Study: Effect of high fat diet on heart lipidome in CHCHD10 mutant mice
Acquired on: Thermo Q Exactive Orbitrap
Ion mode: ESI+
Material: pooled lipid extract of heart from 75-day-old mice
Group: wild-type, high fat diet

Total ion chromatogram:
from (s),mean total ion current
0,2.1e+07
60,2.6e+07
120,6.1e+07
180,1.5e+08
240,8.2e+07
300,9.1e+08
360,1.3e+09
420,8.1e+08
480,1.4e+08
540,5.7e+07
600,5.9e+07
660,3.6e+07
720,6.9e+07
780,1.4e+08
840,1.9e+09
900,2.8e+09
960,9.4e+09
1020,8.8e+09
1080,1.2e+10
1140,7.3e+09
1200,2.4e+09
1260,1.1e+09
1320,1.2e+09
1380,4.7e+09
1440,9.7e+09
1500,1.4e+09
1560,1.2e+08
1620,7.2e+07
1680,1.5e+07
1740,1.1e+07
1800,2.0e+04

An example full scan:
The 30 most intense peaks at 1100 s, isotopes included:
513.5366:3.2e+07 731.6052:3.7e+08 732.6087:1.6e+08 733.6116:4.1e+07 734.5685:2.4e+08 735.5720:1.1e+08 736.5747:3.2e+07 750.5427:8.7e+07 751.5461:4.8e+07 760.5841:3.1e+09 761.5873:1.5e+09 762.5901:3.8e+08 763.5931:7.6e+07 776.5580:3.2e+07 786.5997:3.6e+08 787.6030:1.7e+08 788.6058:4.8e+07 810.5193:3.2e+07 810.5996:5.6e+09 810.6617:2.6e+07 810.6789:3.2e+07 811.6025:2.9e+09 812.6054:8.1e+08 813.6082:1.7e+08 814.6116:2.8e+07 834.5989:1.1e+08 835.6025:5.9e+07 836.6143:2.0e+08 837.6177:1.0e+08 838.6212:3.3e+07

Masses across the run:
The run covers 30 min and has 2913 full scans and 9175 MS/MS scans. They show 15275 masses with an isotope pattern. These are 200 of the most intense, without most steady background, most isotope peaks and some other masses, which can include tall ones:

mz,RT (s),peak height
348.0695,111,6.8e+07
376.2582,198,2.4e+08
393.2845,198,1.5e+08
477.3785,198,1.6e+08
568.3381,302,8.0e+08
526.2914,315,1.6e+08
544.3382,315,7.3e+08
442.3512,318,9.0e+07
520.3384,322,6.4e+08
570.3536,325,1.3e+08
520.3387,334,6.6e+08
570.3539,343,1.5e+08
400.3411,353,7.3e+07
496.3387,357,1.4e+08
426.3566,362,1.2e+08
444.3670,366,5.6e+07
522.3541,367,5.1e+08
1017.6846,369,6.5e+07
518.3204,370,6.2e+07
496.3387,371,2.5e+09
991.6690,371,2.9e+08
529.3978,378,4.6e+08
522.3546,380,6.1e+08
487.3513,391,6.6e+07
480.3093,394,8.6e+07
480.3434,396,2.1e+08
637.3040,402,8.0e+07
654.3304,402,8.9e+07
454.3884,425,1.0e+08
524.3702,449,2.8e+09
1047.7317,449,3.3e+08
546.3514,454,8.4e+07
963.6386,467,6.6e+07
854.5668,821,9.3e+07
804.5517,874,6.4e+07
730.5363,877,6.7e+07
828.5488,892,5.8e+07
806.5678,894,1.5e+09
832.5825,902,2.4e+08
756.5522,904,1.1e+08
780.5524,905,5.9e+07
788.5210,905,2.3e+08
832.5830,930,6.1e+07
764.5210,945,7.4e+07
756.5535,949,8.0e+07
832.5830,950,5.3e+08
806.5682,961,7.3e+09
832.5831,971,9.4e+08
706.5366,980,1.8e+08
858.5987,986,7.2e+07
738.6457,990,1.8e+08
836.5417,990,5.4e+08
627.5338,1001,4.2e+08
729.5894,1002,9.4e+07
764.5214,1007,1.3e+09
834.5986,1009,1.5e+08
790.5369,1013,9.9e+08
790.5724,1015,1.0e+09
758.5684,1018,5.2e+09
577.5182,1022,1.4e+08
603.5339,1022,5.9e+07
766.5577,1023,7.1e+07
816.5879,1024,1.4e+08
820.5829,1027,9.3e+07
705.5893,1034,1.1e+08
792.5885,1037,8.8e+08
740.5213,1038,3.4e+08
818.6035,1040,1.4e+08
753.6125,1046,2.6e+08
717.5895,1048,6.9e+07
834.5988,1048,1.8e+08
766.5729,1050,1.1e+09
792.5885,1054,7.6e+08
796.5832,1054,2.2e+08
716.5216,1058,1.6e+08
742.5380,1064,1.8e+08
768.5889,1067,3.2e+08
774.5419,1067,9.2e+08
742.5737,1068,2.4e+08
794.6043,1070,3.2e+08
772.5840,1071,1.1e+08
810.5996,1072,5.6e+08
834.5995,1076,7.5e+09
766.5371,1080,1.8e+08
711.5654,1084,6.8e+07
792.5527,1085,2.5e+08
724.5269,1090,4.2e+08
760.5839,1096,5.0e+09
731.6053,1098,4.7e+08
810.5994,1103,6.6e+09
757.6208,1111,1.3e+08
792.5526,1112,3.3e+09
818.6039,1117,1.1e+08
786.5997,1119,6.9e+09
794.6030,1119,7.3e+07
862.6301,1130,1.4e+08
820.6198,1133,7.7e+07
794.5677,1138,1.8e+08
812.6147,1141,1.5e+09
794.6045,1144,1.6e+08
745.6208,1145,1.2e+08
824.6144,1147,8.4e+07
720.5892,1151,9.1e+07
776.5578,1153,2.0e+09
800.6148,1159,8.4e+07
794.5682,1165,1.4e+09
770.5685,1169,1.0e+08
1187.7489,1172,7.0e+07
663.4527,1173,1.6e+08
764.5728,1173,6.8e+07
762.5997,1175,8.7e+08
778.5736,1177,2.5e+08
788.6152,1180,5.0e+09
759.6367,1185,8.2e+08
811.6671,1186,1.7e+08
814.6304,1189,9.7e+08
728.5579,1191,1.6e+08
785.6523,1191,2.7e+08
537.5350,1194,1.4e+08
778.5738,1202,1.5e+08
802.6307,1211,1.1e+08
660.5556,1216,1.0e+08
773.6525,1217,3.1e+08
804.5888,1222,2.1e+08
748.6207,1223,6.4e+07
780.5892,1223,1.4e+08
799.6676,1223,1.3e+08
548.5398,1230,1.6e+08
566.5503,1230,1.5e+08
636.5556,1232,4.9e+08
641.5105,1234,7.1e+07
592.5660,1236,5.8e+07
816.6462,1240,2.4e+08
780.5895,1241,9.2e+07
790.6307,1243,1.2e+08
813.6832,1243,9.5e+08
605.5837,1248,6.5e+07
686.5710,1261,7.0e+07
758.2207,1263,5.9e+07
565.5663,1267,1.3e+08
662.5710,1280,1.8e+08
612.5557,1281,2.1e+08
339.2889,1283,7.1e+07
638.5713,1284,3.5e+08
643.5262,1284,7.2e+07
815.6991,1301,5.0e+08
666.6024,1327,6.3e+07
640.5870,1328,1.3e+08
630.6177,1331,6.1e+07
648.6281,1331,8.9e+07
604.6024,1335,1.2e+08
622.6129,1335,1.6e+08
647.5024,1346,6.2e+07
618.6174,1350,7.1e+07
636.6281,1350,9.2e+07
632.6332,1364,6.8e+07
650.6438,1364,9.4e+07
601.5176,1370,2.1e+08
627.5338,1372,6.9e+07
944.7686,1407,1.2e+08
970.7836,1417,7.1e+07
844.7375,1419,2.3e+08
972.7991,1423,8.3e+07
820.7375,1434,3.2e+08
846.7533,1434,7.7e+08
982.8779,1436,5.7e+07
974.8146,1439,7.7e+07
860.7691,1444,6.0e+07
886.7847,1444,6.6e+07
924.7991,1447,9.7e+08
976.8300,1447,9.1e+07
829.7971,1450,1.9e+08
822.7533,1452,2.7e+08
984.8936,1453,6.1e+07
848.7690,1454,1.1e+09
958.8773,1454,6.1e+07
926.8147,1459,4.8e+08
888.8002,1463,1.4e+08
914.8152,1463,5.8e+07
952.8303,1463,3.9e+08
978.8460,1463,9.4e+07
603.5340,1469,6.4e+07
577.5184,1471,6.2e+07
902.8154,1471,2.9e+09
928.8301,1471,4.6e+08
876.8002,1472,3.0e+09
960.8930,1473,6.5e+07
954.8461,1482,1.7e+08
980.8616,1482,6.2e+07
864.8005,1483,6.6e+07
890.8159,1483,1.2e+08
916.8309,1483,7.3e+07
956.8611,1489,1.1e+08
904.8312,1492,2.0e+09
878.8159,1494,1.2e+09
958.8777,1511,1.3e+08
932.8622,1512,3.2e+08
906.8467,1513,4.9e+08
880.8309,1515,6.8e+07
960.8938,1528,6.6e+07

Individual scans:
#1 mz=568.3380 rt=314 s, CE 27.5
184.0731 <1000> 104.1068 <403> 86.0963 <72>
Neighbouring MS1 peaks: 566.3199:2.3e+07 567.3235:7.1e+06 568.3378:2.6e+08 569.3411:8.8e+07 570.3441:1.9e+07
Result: lysophosphatidylcholine; LPC 22:6; C30H50NO7P; [M+H]+.
Assigned peaks:
  104.1068 C5H14NO+
  86.0963 C5H12N+

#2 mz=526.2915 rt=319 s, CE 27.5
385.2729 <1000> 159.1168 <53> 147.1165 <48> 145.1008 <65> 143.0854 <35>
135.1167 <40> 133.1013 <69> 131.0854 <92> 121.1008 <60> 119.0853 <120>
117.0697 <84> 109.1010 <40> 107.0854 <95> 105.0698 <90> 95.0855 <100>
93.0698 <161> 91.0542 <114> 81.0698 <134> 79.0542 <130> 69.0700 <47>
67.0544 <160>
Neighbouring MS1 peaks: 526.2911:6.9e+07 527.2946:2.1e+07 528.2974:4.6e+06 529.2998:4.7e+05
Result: lysophosphatidylethanolamine; LPE 22:6; C27H44NO7P; [M+H]+.
Assigned peaks:
  385.2729 C25H37O3+ (C2H8NO4P lost)
  159.1168 C12H15+
  147.1165 C11H15+
  145.1008 C11H13+
  133.1013 C10H13+
  131.0854 C10H11+
  121.1008 C9H13+
  119.0853 C9H11+
  117.0697 C9H9+
  109.1010 C8H13+
  107.0854 C8H11+
  105.0698 C8H9+
  95.0855 C7H11+
  93.0698 C7H9+
  91.0542 C7H7+
  81.0698 C6H9+
  79.0542 C6H7+
  69.0700 C5H9+
  67.0544 C5H7+

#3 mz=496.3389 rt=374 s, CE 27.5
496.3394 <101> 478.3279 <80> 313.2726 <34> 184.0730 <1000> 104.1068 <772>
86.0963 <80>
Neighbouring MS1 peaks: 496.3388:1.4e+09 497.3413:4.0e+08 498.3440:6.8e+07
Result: LPC 16:0, C24H50NO7P, [M+H]+; lysophosphatidylcholine by its class-specific fragments.
Assigned peaks:
  496.3394 C24H51NO7P+ precursor
  478.3279 C24H49NO6P+ (H2O lost)
  104.1068 C5H14NO+
  86.0963 C5H12N+

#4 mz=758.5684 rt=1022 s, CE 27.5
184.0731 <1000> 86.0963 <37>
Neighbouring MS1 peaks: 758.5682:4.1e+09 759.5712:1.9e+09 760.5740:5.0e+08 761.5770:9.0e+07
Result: Lipid PC 34:2 (C42H80NO8P, [M+H]+); chains and positions are not fixed. Confidence 0.99.

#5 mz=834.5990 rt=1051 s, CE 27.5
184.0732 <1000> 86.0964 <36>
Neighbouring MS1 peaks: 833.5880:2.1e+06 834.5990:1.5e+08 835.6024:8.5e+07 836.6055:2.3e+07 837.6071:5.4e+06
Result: Lipid PC 40:6 (C48H84NO8P, [M+H]+); chains and positions are not fixed. Confidence 0.98.

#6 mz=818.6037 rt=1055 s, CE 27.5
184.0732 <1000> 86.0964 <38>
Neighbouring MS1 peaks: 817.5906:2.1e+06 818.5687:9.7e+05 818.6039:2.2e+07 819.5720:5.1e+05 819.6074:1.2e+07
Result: [M+H]+ of PC O-40:7, C48H84NO7P (rule-based lipid annotation).

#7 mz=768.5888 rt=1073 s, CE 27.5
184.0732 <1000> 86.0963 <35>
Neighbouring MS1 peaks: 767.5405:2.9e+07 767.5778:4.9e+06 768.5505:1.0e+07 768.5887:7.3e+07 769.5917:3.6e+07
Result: Level 3: PC O-36:4 | C44H82NO7P | [M+H]+.

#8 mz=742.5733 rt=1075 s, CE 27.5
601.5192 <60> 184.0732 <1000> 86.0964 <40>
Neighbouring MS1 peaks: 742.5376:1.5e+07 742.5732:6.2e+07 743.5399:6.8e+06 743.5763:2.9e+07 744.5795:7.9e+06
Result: Lipid: PC O-34:3 (C42H80NO7P, [M+H]+).
Assigned peaks:
  601.5192 C39H69O4+

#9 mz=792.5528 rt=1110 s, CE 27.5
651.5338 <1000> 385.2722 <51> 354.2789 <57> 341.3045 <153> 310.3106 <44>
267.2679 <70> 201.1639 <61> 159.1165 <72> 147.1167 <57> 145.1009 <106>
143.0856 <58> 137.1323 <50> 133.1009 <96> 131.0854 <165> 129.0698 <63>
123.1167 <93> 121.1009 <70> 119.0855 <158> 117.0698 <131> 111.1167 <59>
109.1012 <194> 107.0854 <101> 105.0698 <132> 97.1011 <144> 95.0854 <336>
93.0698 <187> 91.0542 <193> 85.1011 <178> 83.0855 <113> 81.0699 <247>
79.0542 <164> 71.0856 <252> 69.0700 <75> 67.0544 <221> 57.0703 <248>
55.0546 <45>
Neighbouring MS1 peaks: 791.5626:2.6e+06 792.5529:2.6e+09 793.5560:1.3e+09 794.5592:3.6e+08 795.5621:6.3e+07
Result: Fragments are those of a phosphatidylethanolamine. Mass fits PE 40:6, C45H78NO8P, as [M+H]+.
Assigned peaks:
  651.5338 C43H71O4+ (C2H8NO4P lost)
  354.2789 C24H36NO+
  341.3045 C21H41O3+
  310.3106 C20H40NO+
  267.2679 C18H35O+
  201.1639 C15H21+
  159.1165 C12H15+
  147.1167 C11H15+
  145.1009 C11H13+
  143.0856 C11H11+
  137.1323 C10H17+
  133.1009 C10H13+
  131.0854 C10H11+
  129.0698 C10H9+
  123.1167 C9H15+
  121.1009 C9H13+
  119.0855 C9H11+
  117.0698 C9H9+
  111.1167 C8H15+
  109.1012 C8H13+
  107.0854 C8H11+
  105.0698 C8H9+
  97.1011 C7H13+
  95.0854 C7H11+
  93.0698 C7H9+
  91.0542 C7H7+
  85.1011 C6H13+
  83.0855 C6H11+
  81.0699 C6H9+
  79.0542 C6H7+
  71.0856 C5H11+
  69.0700 C5H9+
  67.0544 C5H7+
  57.0703 C4H9+
  55.0546 C4H7+

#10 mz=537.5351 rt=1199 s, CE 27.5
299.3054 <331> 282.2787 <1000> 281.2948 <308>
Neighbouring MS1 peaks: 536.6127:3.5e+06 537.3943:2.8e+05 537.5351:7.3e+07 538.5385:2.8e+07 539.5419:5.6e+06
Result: Likely N-[2-(hexadecanoylamino)ethyl]hexadecanamide, CCCCCCCCCCCCCCCC(=O)NCCNC(=O)CCCCCCCCCCCCCCC or a close isomer (C34H68N2O2, [M+H]+). Confidence 0.73. Likely class: Fatty Acyls.
Assigned peaks:
  299.3054 C18H39N2O+
  282.2787 C18H36NO+
  281.2948 C18H37N2+

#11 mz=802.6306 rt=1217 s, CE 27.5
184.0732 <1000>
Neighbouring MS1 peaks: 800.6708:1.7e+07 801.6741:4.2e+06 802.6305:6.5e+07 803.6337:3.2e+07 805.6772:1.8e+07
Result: Lipid PC 37:1 (C45H88NO8P, [M+H]+); chains and positions are not fixed. Confidence 1.00.

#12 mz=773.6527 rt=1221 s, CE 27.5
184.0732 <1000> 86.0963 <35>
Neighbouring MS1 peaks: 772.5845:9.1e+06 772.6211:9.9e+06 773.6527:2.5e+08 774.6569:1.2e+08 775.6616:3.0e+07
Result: Lipid SM 39:1;O2 (C44H89N2O6P, [M+H]+); chains and positions are not fixed. Confidence 0.97.

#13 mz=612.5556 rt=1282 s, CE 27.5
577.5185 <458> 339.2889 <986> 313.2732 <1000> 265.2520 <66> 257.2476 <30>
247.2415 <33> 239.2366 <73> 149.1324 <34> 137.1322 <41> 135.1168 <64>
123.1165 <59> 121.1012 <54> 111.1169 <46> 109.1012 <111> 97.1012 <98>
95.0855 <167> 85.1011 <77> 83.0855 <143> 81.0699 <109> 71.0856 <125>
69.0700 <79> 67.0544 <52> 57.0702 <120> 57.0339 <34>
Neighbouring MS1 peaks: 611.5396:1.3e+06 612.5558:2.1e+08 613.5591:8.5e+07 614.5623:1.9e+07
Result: DG 16:0_18:1, C37H70O5, [M+NH4]+; diacylglycerol by its class-specific fragments.
Assigned peaks:
  577.5185 C37H69O4+ (H2O + NH3 lost)
  339.2889 C21H39O3+
  313.2732 C19H37O3+
  265.2520 C18H33O+
  239.2366 C16H31O+
  137.1322 C10H17+
  135.1168 C10H15+
  123.1165 C9H15+
  121.1012 C9H13+
  111.1169 C8H15+
  109.1012 C8H13+
  97.1012 C7H13+
  95.0855 C7H11+
  85.1011 C6H13+
  83.0855 C6H11+
  81.0699 C6H9+
  71.0856 C5H11+
  69.0700 C5H9+
  67.0544 C5H7+
  57.0702 C4H9+

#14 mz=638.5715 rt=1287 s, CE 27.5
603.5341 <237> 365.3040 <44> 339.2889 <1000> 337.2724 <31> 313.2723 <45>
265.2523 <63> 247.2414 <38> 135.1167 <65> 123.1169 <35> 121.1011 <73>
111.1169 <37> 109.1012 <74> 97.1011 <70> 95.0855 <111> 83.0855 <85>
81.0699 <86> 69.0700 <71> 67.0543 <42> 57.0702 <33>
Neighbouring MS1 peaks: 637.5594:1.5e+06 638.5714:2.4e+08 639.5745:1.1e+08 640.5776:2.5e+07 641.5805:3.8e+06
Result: Level 3: DG 18:1_18:1 | C39H72O5 | [M+NH4]+.
Assigned peaks:
  603.5341 C39H71O4+ (H2O + NH3 lost)
  365.3040 C23H41O3+
  339.2889 C21H39O3+
  313.2723 C19H37O3+
  265.2523 C18H33O+
  135.1167 C10H15+
  121.1011 C9H13+
  109.1012 C8H13+
  97.1011 C7H13+
  95.0855 C7H11+
  83.0855 C6H11+
  81.0699 C6H9+
  69.0700 C5H9+
  67.0543 C5H7+

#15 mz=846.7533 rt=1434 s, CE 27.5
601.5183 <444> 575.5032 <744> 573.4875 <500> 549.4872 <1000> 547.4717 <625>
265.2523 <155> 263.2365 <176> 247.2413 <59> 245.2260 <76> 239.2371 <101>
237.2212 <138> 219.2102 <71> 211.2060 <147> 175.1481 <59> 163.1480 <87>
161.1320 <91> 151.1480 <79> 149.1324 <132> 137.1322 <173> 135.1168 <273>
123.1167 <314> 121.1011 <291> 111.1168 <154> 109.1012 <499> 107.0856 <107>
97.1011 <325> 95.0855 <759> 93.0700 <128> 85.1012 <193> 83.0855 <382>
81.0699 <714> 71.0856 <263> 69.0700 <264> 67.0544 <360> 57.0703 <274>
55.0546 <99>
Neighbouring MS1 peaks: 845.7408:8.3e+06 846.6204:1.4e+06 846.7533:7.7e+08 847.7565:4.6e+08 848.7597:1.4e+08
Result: Lipid: TG 50:3 (C53H96O6, [M+NH4]+). Sum composition; the individual chains are not resolved.
Assigned peaks:
  601.5183 C39H69O4+
  575.5032 C37H67O4+
  573.4875 C37H65O4+
  549.4872 C35H65O4+
  547.4717 C35H63O4+
  265.2523 C18H33O+
  263.2365 C18H31O+
  247.2413 C18H31+
  245.2260 C18H29+
  239.2371 C16H31O+
  237.2212 C16H29O+
  219.2102 C16H27+
  211.2060 C14H27O+
  175.1481 C13H19+
  163.1480 C12H19+
  161.1320 C12H17+
  151.1480 C11H19+
  149.1324 C11H17+
  137.1322 C10H17+
  135.1168 C10H15+
  123.1167 C9H15+
  121.1011 C9H13+
  111.1168 C8H15+
  109.1012 C8H13+
  107.0856 C8H11+
  97.1011 C7H13+
  95.0855 C7H11+
  93.0700 C7H9+
  85.1012 C6H13+
  83.0855 C6H11+
  81.0699 C6H9+
  71.0856 C5H11+
  69.0700 C5H9+
  67.0544 C5H7+
  57.0703 C4H9+
  55.0546 C4H7+

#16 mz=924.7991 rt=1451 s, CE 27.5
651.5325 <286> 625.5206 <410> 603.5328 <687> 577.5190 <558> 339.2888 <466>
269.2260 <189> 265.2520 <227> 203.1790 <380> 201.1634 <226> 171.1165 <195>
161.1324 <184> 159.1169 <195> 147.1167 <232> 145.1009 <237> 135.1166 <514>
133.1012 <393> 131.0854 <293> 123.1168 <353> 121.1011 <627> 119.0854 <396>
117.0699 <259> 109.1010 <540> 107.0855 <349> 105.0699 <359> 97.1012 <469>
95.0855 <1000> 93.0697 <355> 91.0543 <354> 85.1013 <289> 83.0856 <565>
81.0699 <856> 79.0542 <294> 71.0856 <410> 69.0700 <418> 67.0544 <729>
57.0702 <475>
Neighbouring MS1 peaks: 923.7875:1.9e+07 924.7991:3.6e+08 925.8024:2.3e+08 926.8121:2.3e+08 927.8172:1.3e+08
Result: [M+NH4]+ of TG 56:6, C59H102O6 (rule-based lipid annotation).
Assigned peaks:
  651.5325 C43H71O4+
  625.5206 C41H69O4+
  603.5328 C39H71O4+
  577.5190 C37H69O4+
  339.2888 C21H39O3+
  269.2260 C20H29+
  265.2520 C18H33O+
  203.1790 C15H23+
  201.1634 C15H21+
  171.1165 C13H15+
  161.1324 C12H17+
  159.1169 C12H15+
  147.1167 C11H15+
  145.1009 C11H13+
  135.1166 C10H15+
  133.1012 C10H13+
  131.0854 C10H11+
  123.1168 C9H15+
  121.1011 C9H13+
  119.0854 C9H11+
  117.0699 C9H9+
  109.1010 C8H13+
  107.0855 C8H11+
  105.0699 C8H9+
  97.1012 C7H13+
  95.0855 C7H11+
  93.0697 C7H9+
  91.0543 C7H7+
  85.1013 C6H13+
  83.0856 C6H11+
  81.0699 C6H9+
  79.0542 C6H7+
  71.0856 C5H11+
  69.0700 C5H9+
  67.0544 C5H7+
  57.0702 C4H9+

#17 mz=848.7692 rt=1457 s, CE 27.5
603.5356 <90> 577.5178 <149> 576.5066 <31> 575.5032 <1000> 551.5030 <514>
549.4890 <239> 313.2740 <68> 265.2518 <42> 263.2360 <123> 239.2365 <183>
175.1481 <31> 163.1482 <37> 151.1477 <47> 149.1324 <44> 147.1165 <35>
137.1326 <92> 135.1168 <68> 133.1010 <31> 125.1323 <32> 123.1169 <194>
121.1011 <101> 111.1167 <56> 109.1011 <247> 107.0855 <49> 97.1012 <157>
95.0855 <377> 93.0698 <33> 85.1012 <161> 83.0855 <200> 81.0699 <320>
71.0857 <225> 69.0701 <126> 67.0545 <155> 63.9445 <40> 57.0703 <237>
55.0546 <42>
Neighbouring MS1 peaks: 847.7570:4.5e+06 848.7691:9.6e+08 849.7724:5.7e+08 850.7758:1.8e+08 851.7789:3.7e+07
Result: [M+NH4]+ of TG 50:2, C53H98O6 (rule-based lipid annotation).
Assigned peaks:
  603.5356 C39H71O4+
  577.5178 C37H69O4+
  575.5032 C37H67O4+
  551.5030 C35H67O4+
  549.4890 C35H65O4+
  313.2740 C19H37O3+
  265.2518 C18H33O+
  263.2360 C18H31O+
  239.2365 C16H31O+
  151.1477 C11H19+
  149.1324 C11H17+
  137.1326 C10H17+
  135.1168 C10H15+
  123.1169 C9H15+
  121.1011 C9H13+
  111.1167 C8H15+
  109.1011 C8H13+
  107.0855 C8H11+
  97.1012 C7H13+
  95.0855 C7H11+
  85.1012 C6H13+
  83.0855 C6H11+
  81.0699 C6H9+
  71.0857 C5H11+
  69.0701 C5H9+
  67.0545 C5H7+
  57.0703 C4H9+
  55.0546 C4H7+

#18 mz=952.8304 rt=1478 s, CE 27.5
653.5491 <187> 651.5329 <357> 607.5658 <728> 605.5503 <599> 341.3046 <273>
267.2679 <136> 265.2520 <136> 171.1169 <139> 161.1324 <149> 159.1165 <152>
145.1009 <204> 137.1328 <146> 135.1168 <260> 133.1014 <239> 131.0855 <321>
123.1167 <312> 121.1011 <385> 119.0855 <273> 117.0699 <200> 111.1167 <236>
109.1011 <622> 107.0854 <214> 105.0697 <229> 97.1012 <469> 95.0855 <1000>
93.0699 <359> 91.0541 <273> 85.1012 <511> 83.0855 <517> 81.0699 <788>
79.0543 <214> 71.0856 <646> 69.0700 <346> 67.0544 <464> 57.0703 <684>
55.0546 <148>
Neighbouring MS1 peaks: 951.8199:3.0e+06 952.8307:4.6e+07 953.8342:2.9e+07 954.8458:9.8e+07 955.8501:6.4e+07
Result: triacylglycerol; TG 58:6; C61H106O6; [M+NH4]+.
Assigned peaks:
  653.5491 C43H73O4+
  651.5329 C43H71O4+
  607.5658 C39H75O4+
  605.5503 C39H73O4+
  341.3046 C21H41O3+
  267.2679 C18H35O+
  265.2520 C18H33O+
  171.1169 C13H15+
  161.1324 C12H17+
  159.1165 C12H15+
  145.1009 C11H13+
  137.1328 C10H17+
  135.1168 C10H15+
  133.1014 C10H13+
  131.0855 C10H11+
  123.1167 C9H15+
  121.1011 C9H13+
  119.0855 C9H11+
  117.0699 C9H9+
  111.1167 C8H15+
  109.1011 C8H13+
  107.0854 C8H11+
  105.0697 C8H9+
  97.1012 C7H13+
  95.0855 C7H11+
  93.0699 C7H9+
  91.0541 C7H7+
  85.1012 C6H13+
  83.0855 C6H11+
  81.0699 C6H9+
  79.0543 C6H7+
  71.0856 C5H11+
  69.0700 C5H9+
  67.0544 C5H7+
  57.0703 C4H9+
  55.0546 C4H7+

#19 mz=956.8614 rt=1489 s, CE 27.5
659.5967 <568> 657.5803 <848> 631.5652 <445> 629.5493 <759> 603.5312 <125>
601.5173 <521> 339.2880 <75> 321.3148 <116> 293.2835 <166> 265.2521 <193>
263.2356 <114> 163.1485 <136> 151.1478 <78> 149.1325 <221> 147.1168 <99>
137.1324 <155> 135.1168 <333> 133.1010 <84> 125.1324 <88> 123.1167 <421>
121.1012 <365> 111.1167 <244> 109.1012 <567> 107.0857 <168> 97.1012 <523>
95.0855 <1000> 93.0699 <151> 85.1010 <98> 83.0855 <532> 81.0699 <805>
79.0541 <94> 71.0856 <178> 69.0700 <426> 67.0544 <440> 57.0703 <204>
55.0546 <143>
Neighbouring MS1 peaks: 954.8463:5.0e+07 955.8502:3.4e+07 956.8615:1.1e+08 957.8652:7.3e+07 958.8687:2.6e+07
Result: [M+NH4]+ of TG 58:4, C61H110O6 (rule-based lipid annotation).
Assigned peaks:
  659.5967 C43H79O4+
  657.5803 C43H77O4+
  631.5652 C41H75O4+
  629.5493 C41H73O4+
  601.5173 C39H69O4+
  339.2880 C21H39O3+
  321.3148 C22H41O+
  293.2835 C20H37O+
  265.2521 C18H33O+
  263.2356 C18H31O+
  163.1485 C12H19+
  151.1478 C11H19+
  149.1325 C11H17+
  147.1168 C11H15+
  137.1324 C10H17+
  135.1168 C10H15+
  133.1010 C10H13+
  125.1324 C9H17+
  123.1167 C9H15+
  121.1012 C9H13+
  111.1167 C8H15+
  109.1012 C8H13+
  107.0857 C8H11+
  97.1012 C7H13+
  95.0855 C7H11+
  93.0699 C7H9+
  85.1010 C6H13+
  83.0855 C6H11+
  81.0699 C6H9+
  79.0541 C6H7+
  71.0856 C5H11+
  69.0700 C5H9+
  67.0544 C5H7+
  57.0703 C4H9+
  55.0546 C4H7+

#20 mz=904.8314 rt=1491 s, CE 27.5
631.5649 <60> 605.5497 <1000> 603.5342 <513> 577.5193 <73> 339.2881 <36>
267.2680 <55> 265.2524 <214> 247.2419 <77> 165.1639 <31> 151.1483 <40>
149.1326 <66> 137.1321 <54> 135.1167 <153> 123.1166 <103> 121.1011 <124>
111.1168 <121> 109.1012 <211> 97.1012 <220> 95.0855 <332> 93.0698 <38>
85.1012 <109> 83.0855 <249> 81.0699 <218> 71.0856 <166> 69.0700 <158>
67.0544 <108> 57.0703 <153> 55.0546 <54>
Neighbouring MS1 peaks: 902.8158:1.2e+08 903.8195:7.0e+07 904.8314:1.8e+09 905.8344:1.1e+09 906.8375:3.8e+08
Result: Level 3: TG 54:2 | C57H106O6 | [M+NH4]+. Only the total of carbons and double bonds is known.
Assigned peaks:
  631.5649 C41H75O4+
  605.5497 C39H73O4+
  603.5342 C39H71O4+
  577.5193 C37H69O4+
  267.2680 C18H35O+
  265.2524 C18H33O+
  247.2419 C18H31+
  151.1483 C11H19+
  149.1326 C11H17+
  137.1321 C10H17+
  135.1167 C10H15+
  123.1166 C9H15+
  121.1011 C9H13+
  111.1168 C8H15+
  109.1012 C8H13+
  97.1012 C7H13+
  95.0855 C7H11+
  85.1012 C6H13+
  83.0855 C6H11+
  81.0699 C6H9+
  71.0856 C5H11+
  69.0700 C5H9+
  67.0544 C5H7+
  57.0703 C4H9+
  55.0546 C4H7+

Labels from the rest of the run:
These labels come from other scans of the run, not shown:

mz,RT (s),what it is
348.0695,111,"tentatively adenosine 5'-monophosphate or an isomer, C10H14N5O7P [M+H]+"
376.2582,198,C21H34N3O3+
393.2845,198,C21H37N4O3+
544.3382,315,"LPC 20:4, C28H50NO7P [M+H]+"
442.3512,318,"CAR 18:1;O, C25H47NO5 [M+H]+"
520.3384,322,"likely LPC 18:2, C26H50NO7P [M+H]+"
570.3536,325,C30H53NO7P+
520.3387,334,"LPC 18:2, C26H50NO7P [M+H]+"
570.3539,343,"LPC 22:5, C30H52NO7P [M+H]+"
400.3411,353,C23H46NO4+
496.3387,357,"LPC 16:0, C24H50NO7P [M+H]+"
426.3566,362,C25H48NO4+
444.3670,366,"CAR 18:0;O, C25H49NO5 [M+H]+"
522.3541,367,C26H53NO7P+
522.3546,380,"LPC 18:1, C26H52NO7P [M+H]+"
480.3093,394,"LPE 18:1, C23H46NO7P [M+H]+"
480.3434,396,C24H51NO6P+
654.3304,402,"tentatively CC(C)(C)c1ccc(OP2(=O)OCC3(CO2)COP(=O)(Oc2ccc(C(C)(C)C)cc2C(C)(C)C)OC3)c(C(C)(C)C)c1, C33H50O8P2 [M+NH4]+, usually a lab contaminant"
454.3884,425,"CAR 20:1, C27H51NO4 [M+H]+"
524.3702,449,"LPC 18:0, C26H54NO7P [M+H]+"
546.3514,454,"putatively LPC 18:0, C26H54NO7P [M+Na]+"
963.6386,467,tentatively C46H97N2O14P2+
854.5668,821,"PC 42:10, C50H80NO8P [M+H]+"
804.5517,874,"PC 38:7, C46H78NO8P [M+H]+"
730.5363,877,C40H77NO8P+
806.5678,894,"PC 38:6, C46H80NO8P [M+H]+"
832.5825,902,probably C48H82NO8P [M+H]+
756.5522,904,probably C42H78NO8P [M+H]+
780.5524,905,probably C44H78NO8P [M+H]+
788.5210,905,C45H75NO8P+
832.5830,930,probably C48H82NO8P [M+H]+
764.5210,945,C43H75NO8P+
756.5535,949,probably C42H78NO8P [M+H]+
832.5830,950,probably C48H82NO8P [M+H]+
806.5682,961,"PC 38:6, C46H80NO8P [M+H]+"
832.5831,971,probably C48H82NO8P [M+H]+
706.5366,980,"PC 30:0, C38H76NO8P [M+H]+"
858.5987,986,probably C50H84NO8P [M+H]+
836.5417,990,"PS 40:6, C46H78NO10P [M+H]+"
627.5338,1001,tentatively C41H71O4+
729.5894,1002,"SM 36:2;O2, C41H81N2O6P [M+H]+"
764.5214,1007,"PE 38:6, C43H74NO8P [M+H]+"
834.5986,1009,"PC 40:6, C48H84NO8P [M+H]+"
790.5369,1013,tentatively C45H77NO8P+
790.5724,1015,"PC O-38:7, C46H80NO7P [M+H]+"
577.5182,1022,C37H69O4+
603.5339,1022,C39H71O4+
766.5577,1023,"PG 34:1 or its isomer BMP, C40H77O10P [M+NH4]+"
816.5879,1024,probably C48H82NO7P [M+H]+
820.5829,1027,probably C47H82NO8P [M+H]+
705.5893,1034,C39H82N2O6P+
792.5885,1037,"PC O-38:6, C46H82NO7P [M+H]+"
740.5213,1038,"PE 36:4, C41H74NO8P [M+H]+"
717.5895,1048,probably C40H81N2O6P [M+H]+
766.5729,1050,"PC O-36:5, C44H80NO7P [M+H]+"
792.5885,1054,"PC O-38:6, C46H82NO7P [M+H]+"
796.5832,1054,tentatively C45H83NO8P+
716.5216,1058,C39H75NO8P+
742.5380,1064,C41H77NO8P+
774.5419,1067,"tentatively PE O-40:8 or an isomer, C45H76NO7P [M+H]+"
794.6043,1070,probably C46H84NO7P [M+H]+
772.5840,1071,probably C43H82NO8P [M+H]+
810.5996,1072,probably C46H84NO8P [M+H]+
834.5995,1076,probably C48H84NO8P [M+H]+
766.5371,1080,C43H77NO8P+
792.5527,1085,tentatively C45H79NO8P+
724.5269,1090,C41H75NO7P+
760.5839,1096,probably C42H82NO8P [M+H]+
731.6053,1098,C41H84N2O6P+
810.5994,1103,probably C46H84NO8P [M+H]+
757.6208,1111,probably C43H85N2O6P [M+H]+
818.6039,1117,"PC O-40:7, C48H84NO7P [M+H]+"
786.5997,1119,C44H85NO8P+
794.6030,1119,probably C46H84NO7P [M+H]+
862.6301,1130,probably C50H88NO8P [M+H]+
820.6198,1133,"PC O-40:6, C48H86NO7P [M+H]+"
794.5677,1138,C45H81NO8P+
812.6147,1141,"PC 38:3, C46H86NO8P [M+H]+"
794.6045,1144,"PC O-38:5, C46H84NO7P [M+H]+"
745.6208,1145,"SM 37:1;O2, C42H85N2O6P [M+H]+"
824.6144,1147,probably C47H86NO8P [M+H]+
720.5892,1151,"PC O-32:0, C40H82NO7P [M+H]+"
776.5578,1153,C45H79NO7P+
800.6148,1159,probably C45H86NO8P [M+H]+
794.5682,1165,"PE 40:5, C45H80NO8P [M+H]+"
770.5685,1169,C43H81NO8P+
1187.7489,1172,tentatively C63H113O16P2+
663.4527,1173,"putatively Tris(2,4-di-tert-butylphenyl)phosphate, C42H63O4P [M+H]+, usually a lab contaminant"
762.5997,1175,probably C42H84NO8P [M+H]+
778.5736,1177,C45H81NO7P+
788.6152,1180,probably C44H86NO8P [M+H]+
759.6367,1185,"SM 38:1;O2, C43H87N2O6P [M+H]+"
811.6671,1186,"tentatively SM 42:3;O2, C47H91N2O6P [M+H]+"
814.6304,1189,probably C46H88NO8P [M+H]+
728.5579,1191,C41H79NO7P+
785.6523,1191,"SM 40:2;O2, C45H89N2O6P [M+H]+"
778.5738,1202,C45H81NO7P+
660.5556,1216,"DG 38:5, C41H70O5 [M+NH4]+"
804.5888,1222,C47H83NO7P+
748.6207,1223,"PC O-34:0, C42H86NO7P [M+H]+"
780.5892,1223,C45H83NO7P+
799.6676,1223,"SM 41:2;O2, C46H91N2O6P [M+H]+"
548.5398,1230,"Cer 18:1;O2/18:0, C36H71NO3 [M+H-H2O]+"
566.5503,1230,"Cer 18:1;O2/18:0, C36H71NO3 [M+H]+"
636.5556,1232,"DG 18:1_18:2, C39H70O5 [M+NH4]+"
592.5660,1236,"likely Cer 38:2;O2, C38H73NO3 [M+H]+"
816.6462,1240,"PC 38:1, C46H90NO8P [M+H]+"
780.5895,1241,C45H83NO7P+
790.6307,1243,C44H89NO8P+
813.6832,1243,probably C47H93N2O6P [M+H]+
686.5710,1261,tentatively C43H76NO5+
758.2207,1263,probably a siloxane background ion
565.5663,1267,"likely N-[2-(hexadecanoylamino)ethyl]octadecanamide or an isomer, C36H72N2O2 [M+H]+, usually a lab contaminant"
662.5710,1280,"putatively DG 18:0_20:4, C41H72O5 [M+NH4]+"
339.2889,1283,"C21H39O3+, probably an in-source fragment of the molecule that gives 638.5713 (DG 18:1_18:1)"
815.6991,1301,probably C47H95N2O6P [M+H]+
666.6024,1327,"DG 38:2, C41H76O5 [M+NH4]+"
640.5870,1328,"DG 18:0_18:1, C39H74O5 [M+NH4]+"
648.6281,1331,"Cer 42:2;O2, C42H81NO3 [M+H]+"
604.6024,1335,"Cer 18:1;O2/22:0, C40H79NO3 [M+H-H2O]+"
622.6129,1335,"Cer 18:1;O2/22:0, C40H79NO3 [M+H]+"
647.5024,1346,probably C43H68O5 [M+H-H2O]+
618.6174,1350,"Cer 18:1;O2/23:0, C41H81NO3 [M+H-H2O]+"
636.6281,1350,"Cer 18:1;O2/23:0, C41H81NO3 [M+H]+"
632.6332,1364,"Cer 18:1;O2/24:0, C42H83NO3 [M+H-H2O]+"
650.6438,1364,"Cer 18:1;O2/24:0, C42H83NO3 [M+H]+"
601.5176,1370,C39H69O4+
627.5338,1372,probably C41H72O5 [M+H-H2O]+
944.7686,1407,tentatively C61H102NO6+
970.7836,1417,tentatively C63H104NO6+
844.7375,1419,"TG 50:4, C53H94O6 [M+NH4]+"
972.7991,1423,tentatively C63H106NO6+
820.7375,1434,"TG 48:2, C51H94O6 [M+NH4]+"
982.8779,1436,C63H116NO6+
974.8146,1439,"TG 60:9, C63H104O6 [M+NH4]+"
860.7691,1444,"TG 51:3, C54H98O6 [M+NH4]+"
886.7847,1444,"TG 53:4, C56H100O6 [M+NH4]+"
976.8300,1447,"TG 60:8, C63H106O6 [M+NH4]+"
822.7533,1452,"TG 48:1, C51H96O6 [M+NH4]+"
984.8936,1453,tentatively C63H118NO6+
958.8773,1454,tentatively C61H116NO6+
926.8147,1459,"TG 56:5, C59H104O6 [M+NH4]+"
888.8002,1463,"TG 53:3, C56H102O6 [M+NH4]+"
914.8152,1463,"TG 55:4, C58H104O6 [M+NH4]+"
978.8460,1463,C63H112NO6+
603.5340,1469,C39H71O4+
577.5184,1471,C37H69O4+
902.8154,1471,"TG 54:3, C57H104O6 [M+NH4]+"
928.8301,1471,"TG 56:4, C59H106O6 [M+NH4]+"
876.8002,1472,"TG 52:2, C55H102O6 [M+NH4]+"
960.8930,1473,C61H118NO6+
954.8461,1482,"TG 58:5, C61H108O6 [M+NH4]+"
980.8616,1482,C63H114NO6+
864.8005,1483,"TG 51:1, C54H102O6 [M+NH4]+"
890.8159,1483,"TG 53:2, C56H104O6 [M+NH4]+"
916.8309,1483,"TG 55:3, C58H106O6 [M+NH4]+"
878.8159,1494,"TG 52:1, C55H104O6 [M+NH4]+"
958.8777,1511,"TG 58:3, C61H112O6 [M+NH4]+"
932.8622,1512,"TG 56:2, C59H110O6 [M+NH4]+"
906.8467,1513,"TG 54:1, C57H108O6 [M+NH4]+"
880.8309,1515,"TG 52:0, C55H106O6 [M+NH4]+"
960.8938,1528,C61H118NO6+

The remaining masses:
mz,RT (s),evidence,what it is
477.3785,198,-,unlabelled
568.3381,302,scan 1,"LPC 22:6, C30H50NO7P [M+H]+"
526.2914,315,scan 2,"LPE 22:6, C27H44NO7P [M+H]+"
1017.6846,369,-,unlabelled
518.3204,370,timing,probably [M+Na]+ of the molecule that gives 496.3387 (LPC 16:0)
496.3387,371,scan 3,"LPC 16:0, C24H50NO7P [M+H]+"
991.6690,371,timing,probably [2M+H]+ of the molecule that gives 496.3387 (LPC 16:0)
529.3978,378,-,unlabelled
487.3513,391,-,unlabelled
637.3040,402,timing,"probably [M+H]+ of the molecule that gives 654.3304 (C33H50O8P2), usually a lab contaminant"
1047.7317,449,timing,probably [2M+H]+ of the molecule that gives 524.3702 (LPC 18:0)
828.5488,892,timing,probably [M+Na]+ of the molecule that gives 806.5678 (PC 38:6)
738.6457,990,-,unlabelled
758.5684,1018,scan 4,"PC 34:2, C42H80NO8P [M+H]+"
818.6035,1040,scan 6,"PC O-40:7, C48H84NO7P [M+H]+"
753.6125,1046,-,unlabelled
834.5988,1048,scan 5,"PC 40:6, C48H84NO8P [M+H]+"
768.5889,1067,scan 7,"PC O-36:4, C44H82NO7P [M+H]+"
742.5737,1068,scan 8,"PC O-34:3, C42H80NO7P [M+H]+"
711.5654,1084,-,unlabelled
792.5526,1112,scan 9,"PE 40:6, C45H78NO8P [M+H]+"
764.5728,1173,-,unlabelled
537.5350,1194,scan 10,"likely N-[2-(hexadecanoylamino)ethyl]hexadecanamide or an isomer, C34H68N2O2 [M+H]+, usually a lab contaminant"
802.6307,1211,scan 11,"PC 37:1, C45H88NO8P [M+H]+"
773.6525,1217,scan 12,"SM 39:1;O2, C44H89N2O6P [M+H]+"
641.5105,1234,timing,probably [M+Na]+ of the molecule that gives 636.5556 (DG 18:1_18:2)
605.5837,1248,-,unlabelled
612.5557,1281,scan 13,"DG 16:0_18:1, C37H70O5 [M+NH4]+"
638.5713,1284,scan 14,"DG 18:1_18:1, C39H72O5 [M+NH4]+"
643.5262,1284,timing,probably [M+Na]+ of the molecule that gives 638.5713 (DG 18:1_18:1)
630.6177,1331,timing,probably [M+H-H2O]+ of the molecule that gives 648.6281 (Cer 42:2;O2)
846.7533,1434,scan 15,"TG 50:3, C53H96O6 [M+NH4]+"
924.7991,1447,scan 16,"TG 56:6, C59H102O6 [M+NH4]+"
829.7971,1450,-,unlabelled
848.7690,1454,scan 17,"TG 50:2, C53H98O6 [M+NH4]+"
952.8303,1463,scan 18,"TG 58:6, C61H106O6 [M+NH4]+"
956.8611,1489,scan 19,"TG 58:4, C61H110O6 [M+NH4]+"
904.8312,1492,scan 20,"TG 54:2, C57H106O6 [M+NH4]+"

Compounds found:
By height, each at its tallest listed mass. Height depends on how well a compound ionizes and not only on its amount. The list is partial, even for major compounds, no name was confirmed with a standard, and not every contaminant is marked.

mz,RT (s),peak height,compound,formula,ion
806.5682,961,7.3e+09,PC 38:6,C46H80NO8P,[M+H]+
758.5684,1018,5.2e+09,PC 34:2,C42H80NO8P,[M+H]+
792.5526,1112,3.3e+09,PE 40:6,C45H78NO8P,[M+H]+
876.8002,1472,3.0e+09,TG 52:2,C55H102O6,[M+NH4]+
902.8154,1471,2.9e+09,TG 54:3,C57H104O6,[M+NH4]+
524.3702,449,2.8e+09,LPC 18:0,C26H54NO7P,[M+H]+
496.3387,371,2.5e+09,LPC 16:0,C24H50NO7P,[M+H]+
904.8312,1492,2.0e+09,TG 54:2,C57H106O6,[M+NH4]+
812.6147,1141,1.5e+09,PC 38:3,C46H86NO8P,[M+H]+
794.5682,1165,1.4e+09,PE 40:5,C45H80NO8P,[M+H]+
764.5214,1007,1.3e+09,PE 38:6,C43H74NO8P,[M+H]+
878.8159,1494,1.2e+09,TG 52:1,C55H104O6,[M+NH4]+
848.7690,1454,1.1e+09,TG 50:2,C53H98O6,[M+NH4]+
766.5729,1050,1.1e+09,PC O-36:5,C44H80NO7P,[M+H]+
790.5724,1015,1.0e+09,PC O-38:7,C46H80NO7P,[M+H]+
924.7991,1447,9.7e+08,TG 56:6,C59H102O6,[M+NH4]+
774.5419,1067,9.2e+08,tentatively PE O-40:8 or an isomer,C45H76NO7P,[M+H]+
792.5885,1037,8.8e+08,PC O-38:6,C46H82NO7P,[M+H]+
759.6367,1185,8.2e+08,SM 38:1;O2,C43H87N2O6P,[M+H]+
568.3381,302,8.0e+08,LPC 22:6,C30H50NO7P,[M+H]+
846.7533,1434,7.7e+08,TG 50:3,C53H96O6,[M+NH4]+
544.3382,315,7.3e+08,LPC 20:4,C28H50NO7P,[M+H]+
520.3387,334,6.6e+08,LPC 18:2,C26H50NO7P,[M+H]+
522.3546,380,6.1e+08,LPC 18:1,C26H52NO7P,[M+H]+
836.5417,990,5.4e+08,PS 40:6,C46H78NO10P,[M+H]+
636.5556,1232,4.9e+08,DG 18:1_18:2,C39H70O5,[M+NH4]+
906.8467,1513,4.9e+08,TG 54:1,C57H108O6,[M+NH4]+
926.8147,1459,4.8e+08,TG 56:5,C59H104O6,[M+NH4]+
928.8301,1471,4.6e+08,TG 56:4,C59H106O6,[M+NH4]+
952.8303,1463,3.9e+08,TG 58:6,C61H106O6,[M+NH4]+
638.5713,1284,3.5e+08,DG 18:1_18:1,C39H72O5,[M+NH4]+
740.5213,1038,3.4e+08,PE 36:4,C41H74NO8P,[M+H]+
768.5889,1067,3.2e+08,PC O-36:4,C44H82NO7P,[M+H]+
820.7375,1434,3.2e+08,TG 48:2,C51H94O6,[M+NH4]+
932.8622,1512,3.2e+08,TG 56:2,C59H110O6,[M+NH4]+
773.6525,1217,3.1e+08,SM 39:1;O2,C44H89N2O6P,[M+H]+
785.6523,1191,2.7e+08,SM 40:2;O2,C45H89N2O6P,[M+H]+
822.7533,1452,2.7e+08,TG 48:1,C51H96O6,[M+NH4]+
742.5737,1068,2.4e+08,PC O-34:3,C42H80NO7P,[M+H]+
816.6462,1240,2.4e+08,PC 38:1,C46H90NO8P,[M+H]+
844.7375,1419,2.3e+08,TG 50:4,C53H94O6,[M+NH4]+
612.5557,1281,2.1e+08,DG 16:0_18:1,C37H70O5,[M+NH4]+
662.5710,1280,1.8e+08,putatively DG 18:0_20:4,C41H72O5,[M+NH4]+
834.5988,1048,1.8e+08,PC 40:6,C48H84NO8P,[M+H]+
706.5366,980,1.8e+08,PC 30:0,C38H76NO8P,[M+H]+
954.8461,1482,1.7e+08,TG 58:5,C61H108O6,[M+NH4]+
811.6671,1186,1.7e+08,tentatively SM 42:3;O2,C47H91N2O6P,[M+H]+
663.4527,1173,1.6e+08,"putatively Tris(2,4-di-tert-butylphenyl)phosphate, usually a lab contaminant",C42H63O4P,[M+H]+
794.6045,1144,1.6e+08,PC O-38:5,C46H84NO7P,[M+H]+
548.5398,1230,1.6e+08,Cer 18:1;O2/18:0,C36H71NO3,[M+H-H2O]+
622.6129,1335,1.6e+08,Cer 18:1;O2/22:0,C40H79NO3,[M+H]+
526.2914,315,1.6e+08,LPE 22:6,C27H44NO7P,[M+H]+
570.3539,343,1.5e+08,LPC 22:5,C30H52NO7P,[M+H]+
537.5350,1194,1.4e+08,"likely N-[2-(hexadecanoylamino)ethyl]hexadecanamide or an isomer, usually a lab contaminant",C34H68N2O2,[M+H]+
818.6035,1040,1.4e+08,PC O-40:7,C48H84NO7P,[M+H]+
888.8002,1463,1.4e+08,TG 53:3,C56H102O6,[M+NH4]+
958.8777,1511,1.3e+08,TG 58:3,C61H112O6,[M+NH4]+
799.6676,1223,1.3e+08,SM 41:2;O2,C46H91N2O6P,[M+H]+
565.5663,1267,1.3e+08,"likely N-[2-(hexadecanoylamino)ethyl]octadecanamide or an isomer, usually a lab contaminant",C36H72N2O2,[M+H]+
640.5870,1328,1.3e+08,DG 18:0_18:1,C39H74O5,[M+NH4]+
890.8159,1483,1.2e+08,TG 53:2,C56H104O6,[M+NH4]+
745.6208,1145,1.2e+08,SM 37:1;O2,C42H85N2O6P,[M+H]+
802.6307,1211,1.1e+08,PC 37:1,C45H88NO8P,[M+H]+
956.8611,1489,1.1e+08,TG 58:4,C61H110O6,[M+NH4]+
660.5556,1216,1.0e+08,DG 38:5,C41H70O5,[M+NH4]+
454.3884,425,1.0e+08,CAR 20:1,C27H51NO4,[M+H]+
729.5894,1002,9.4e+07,SM 36:2;O2,C41H81N2O6P,[M+H]+
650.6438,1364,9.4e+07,Cer 18:1;O2/24:0,C42H83NO3,[M+H]+
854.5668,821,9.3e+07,PC 42:10,C50H80NO8P,[M+H]+
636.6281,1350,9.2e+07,Cer 18:1;O2/23:0,C41H81NO3,[M+H]+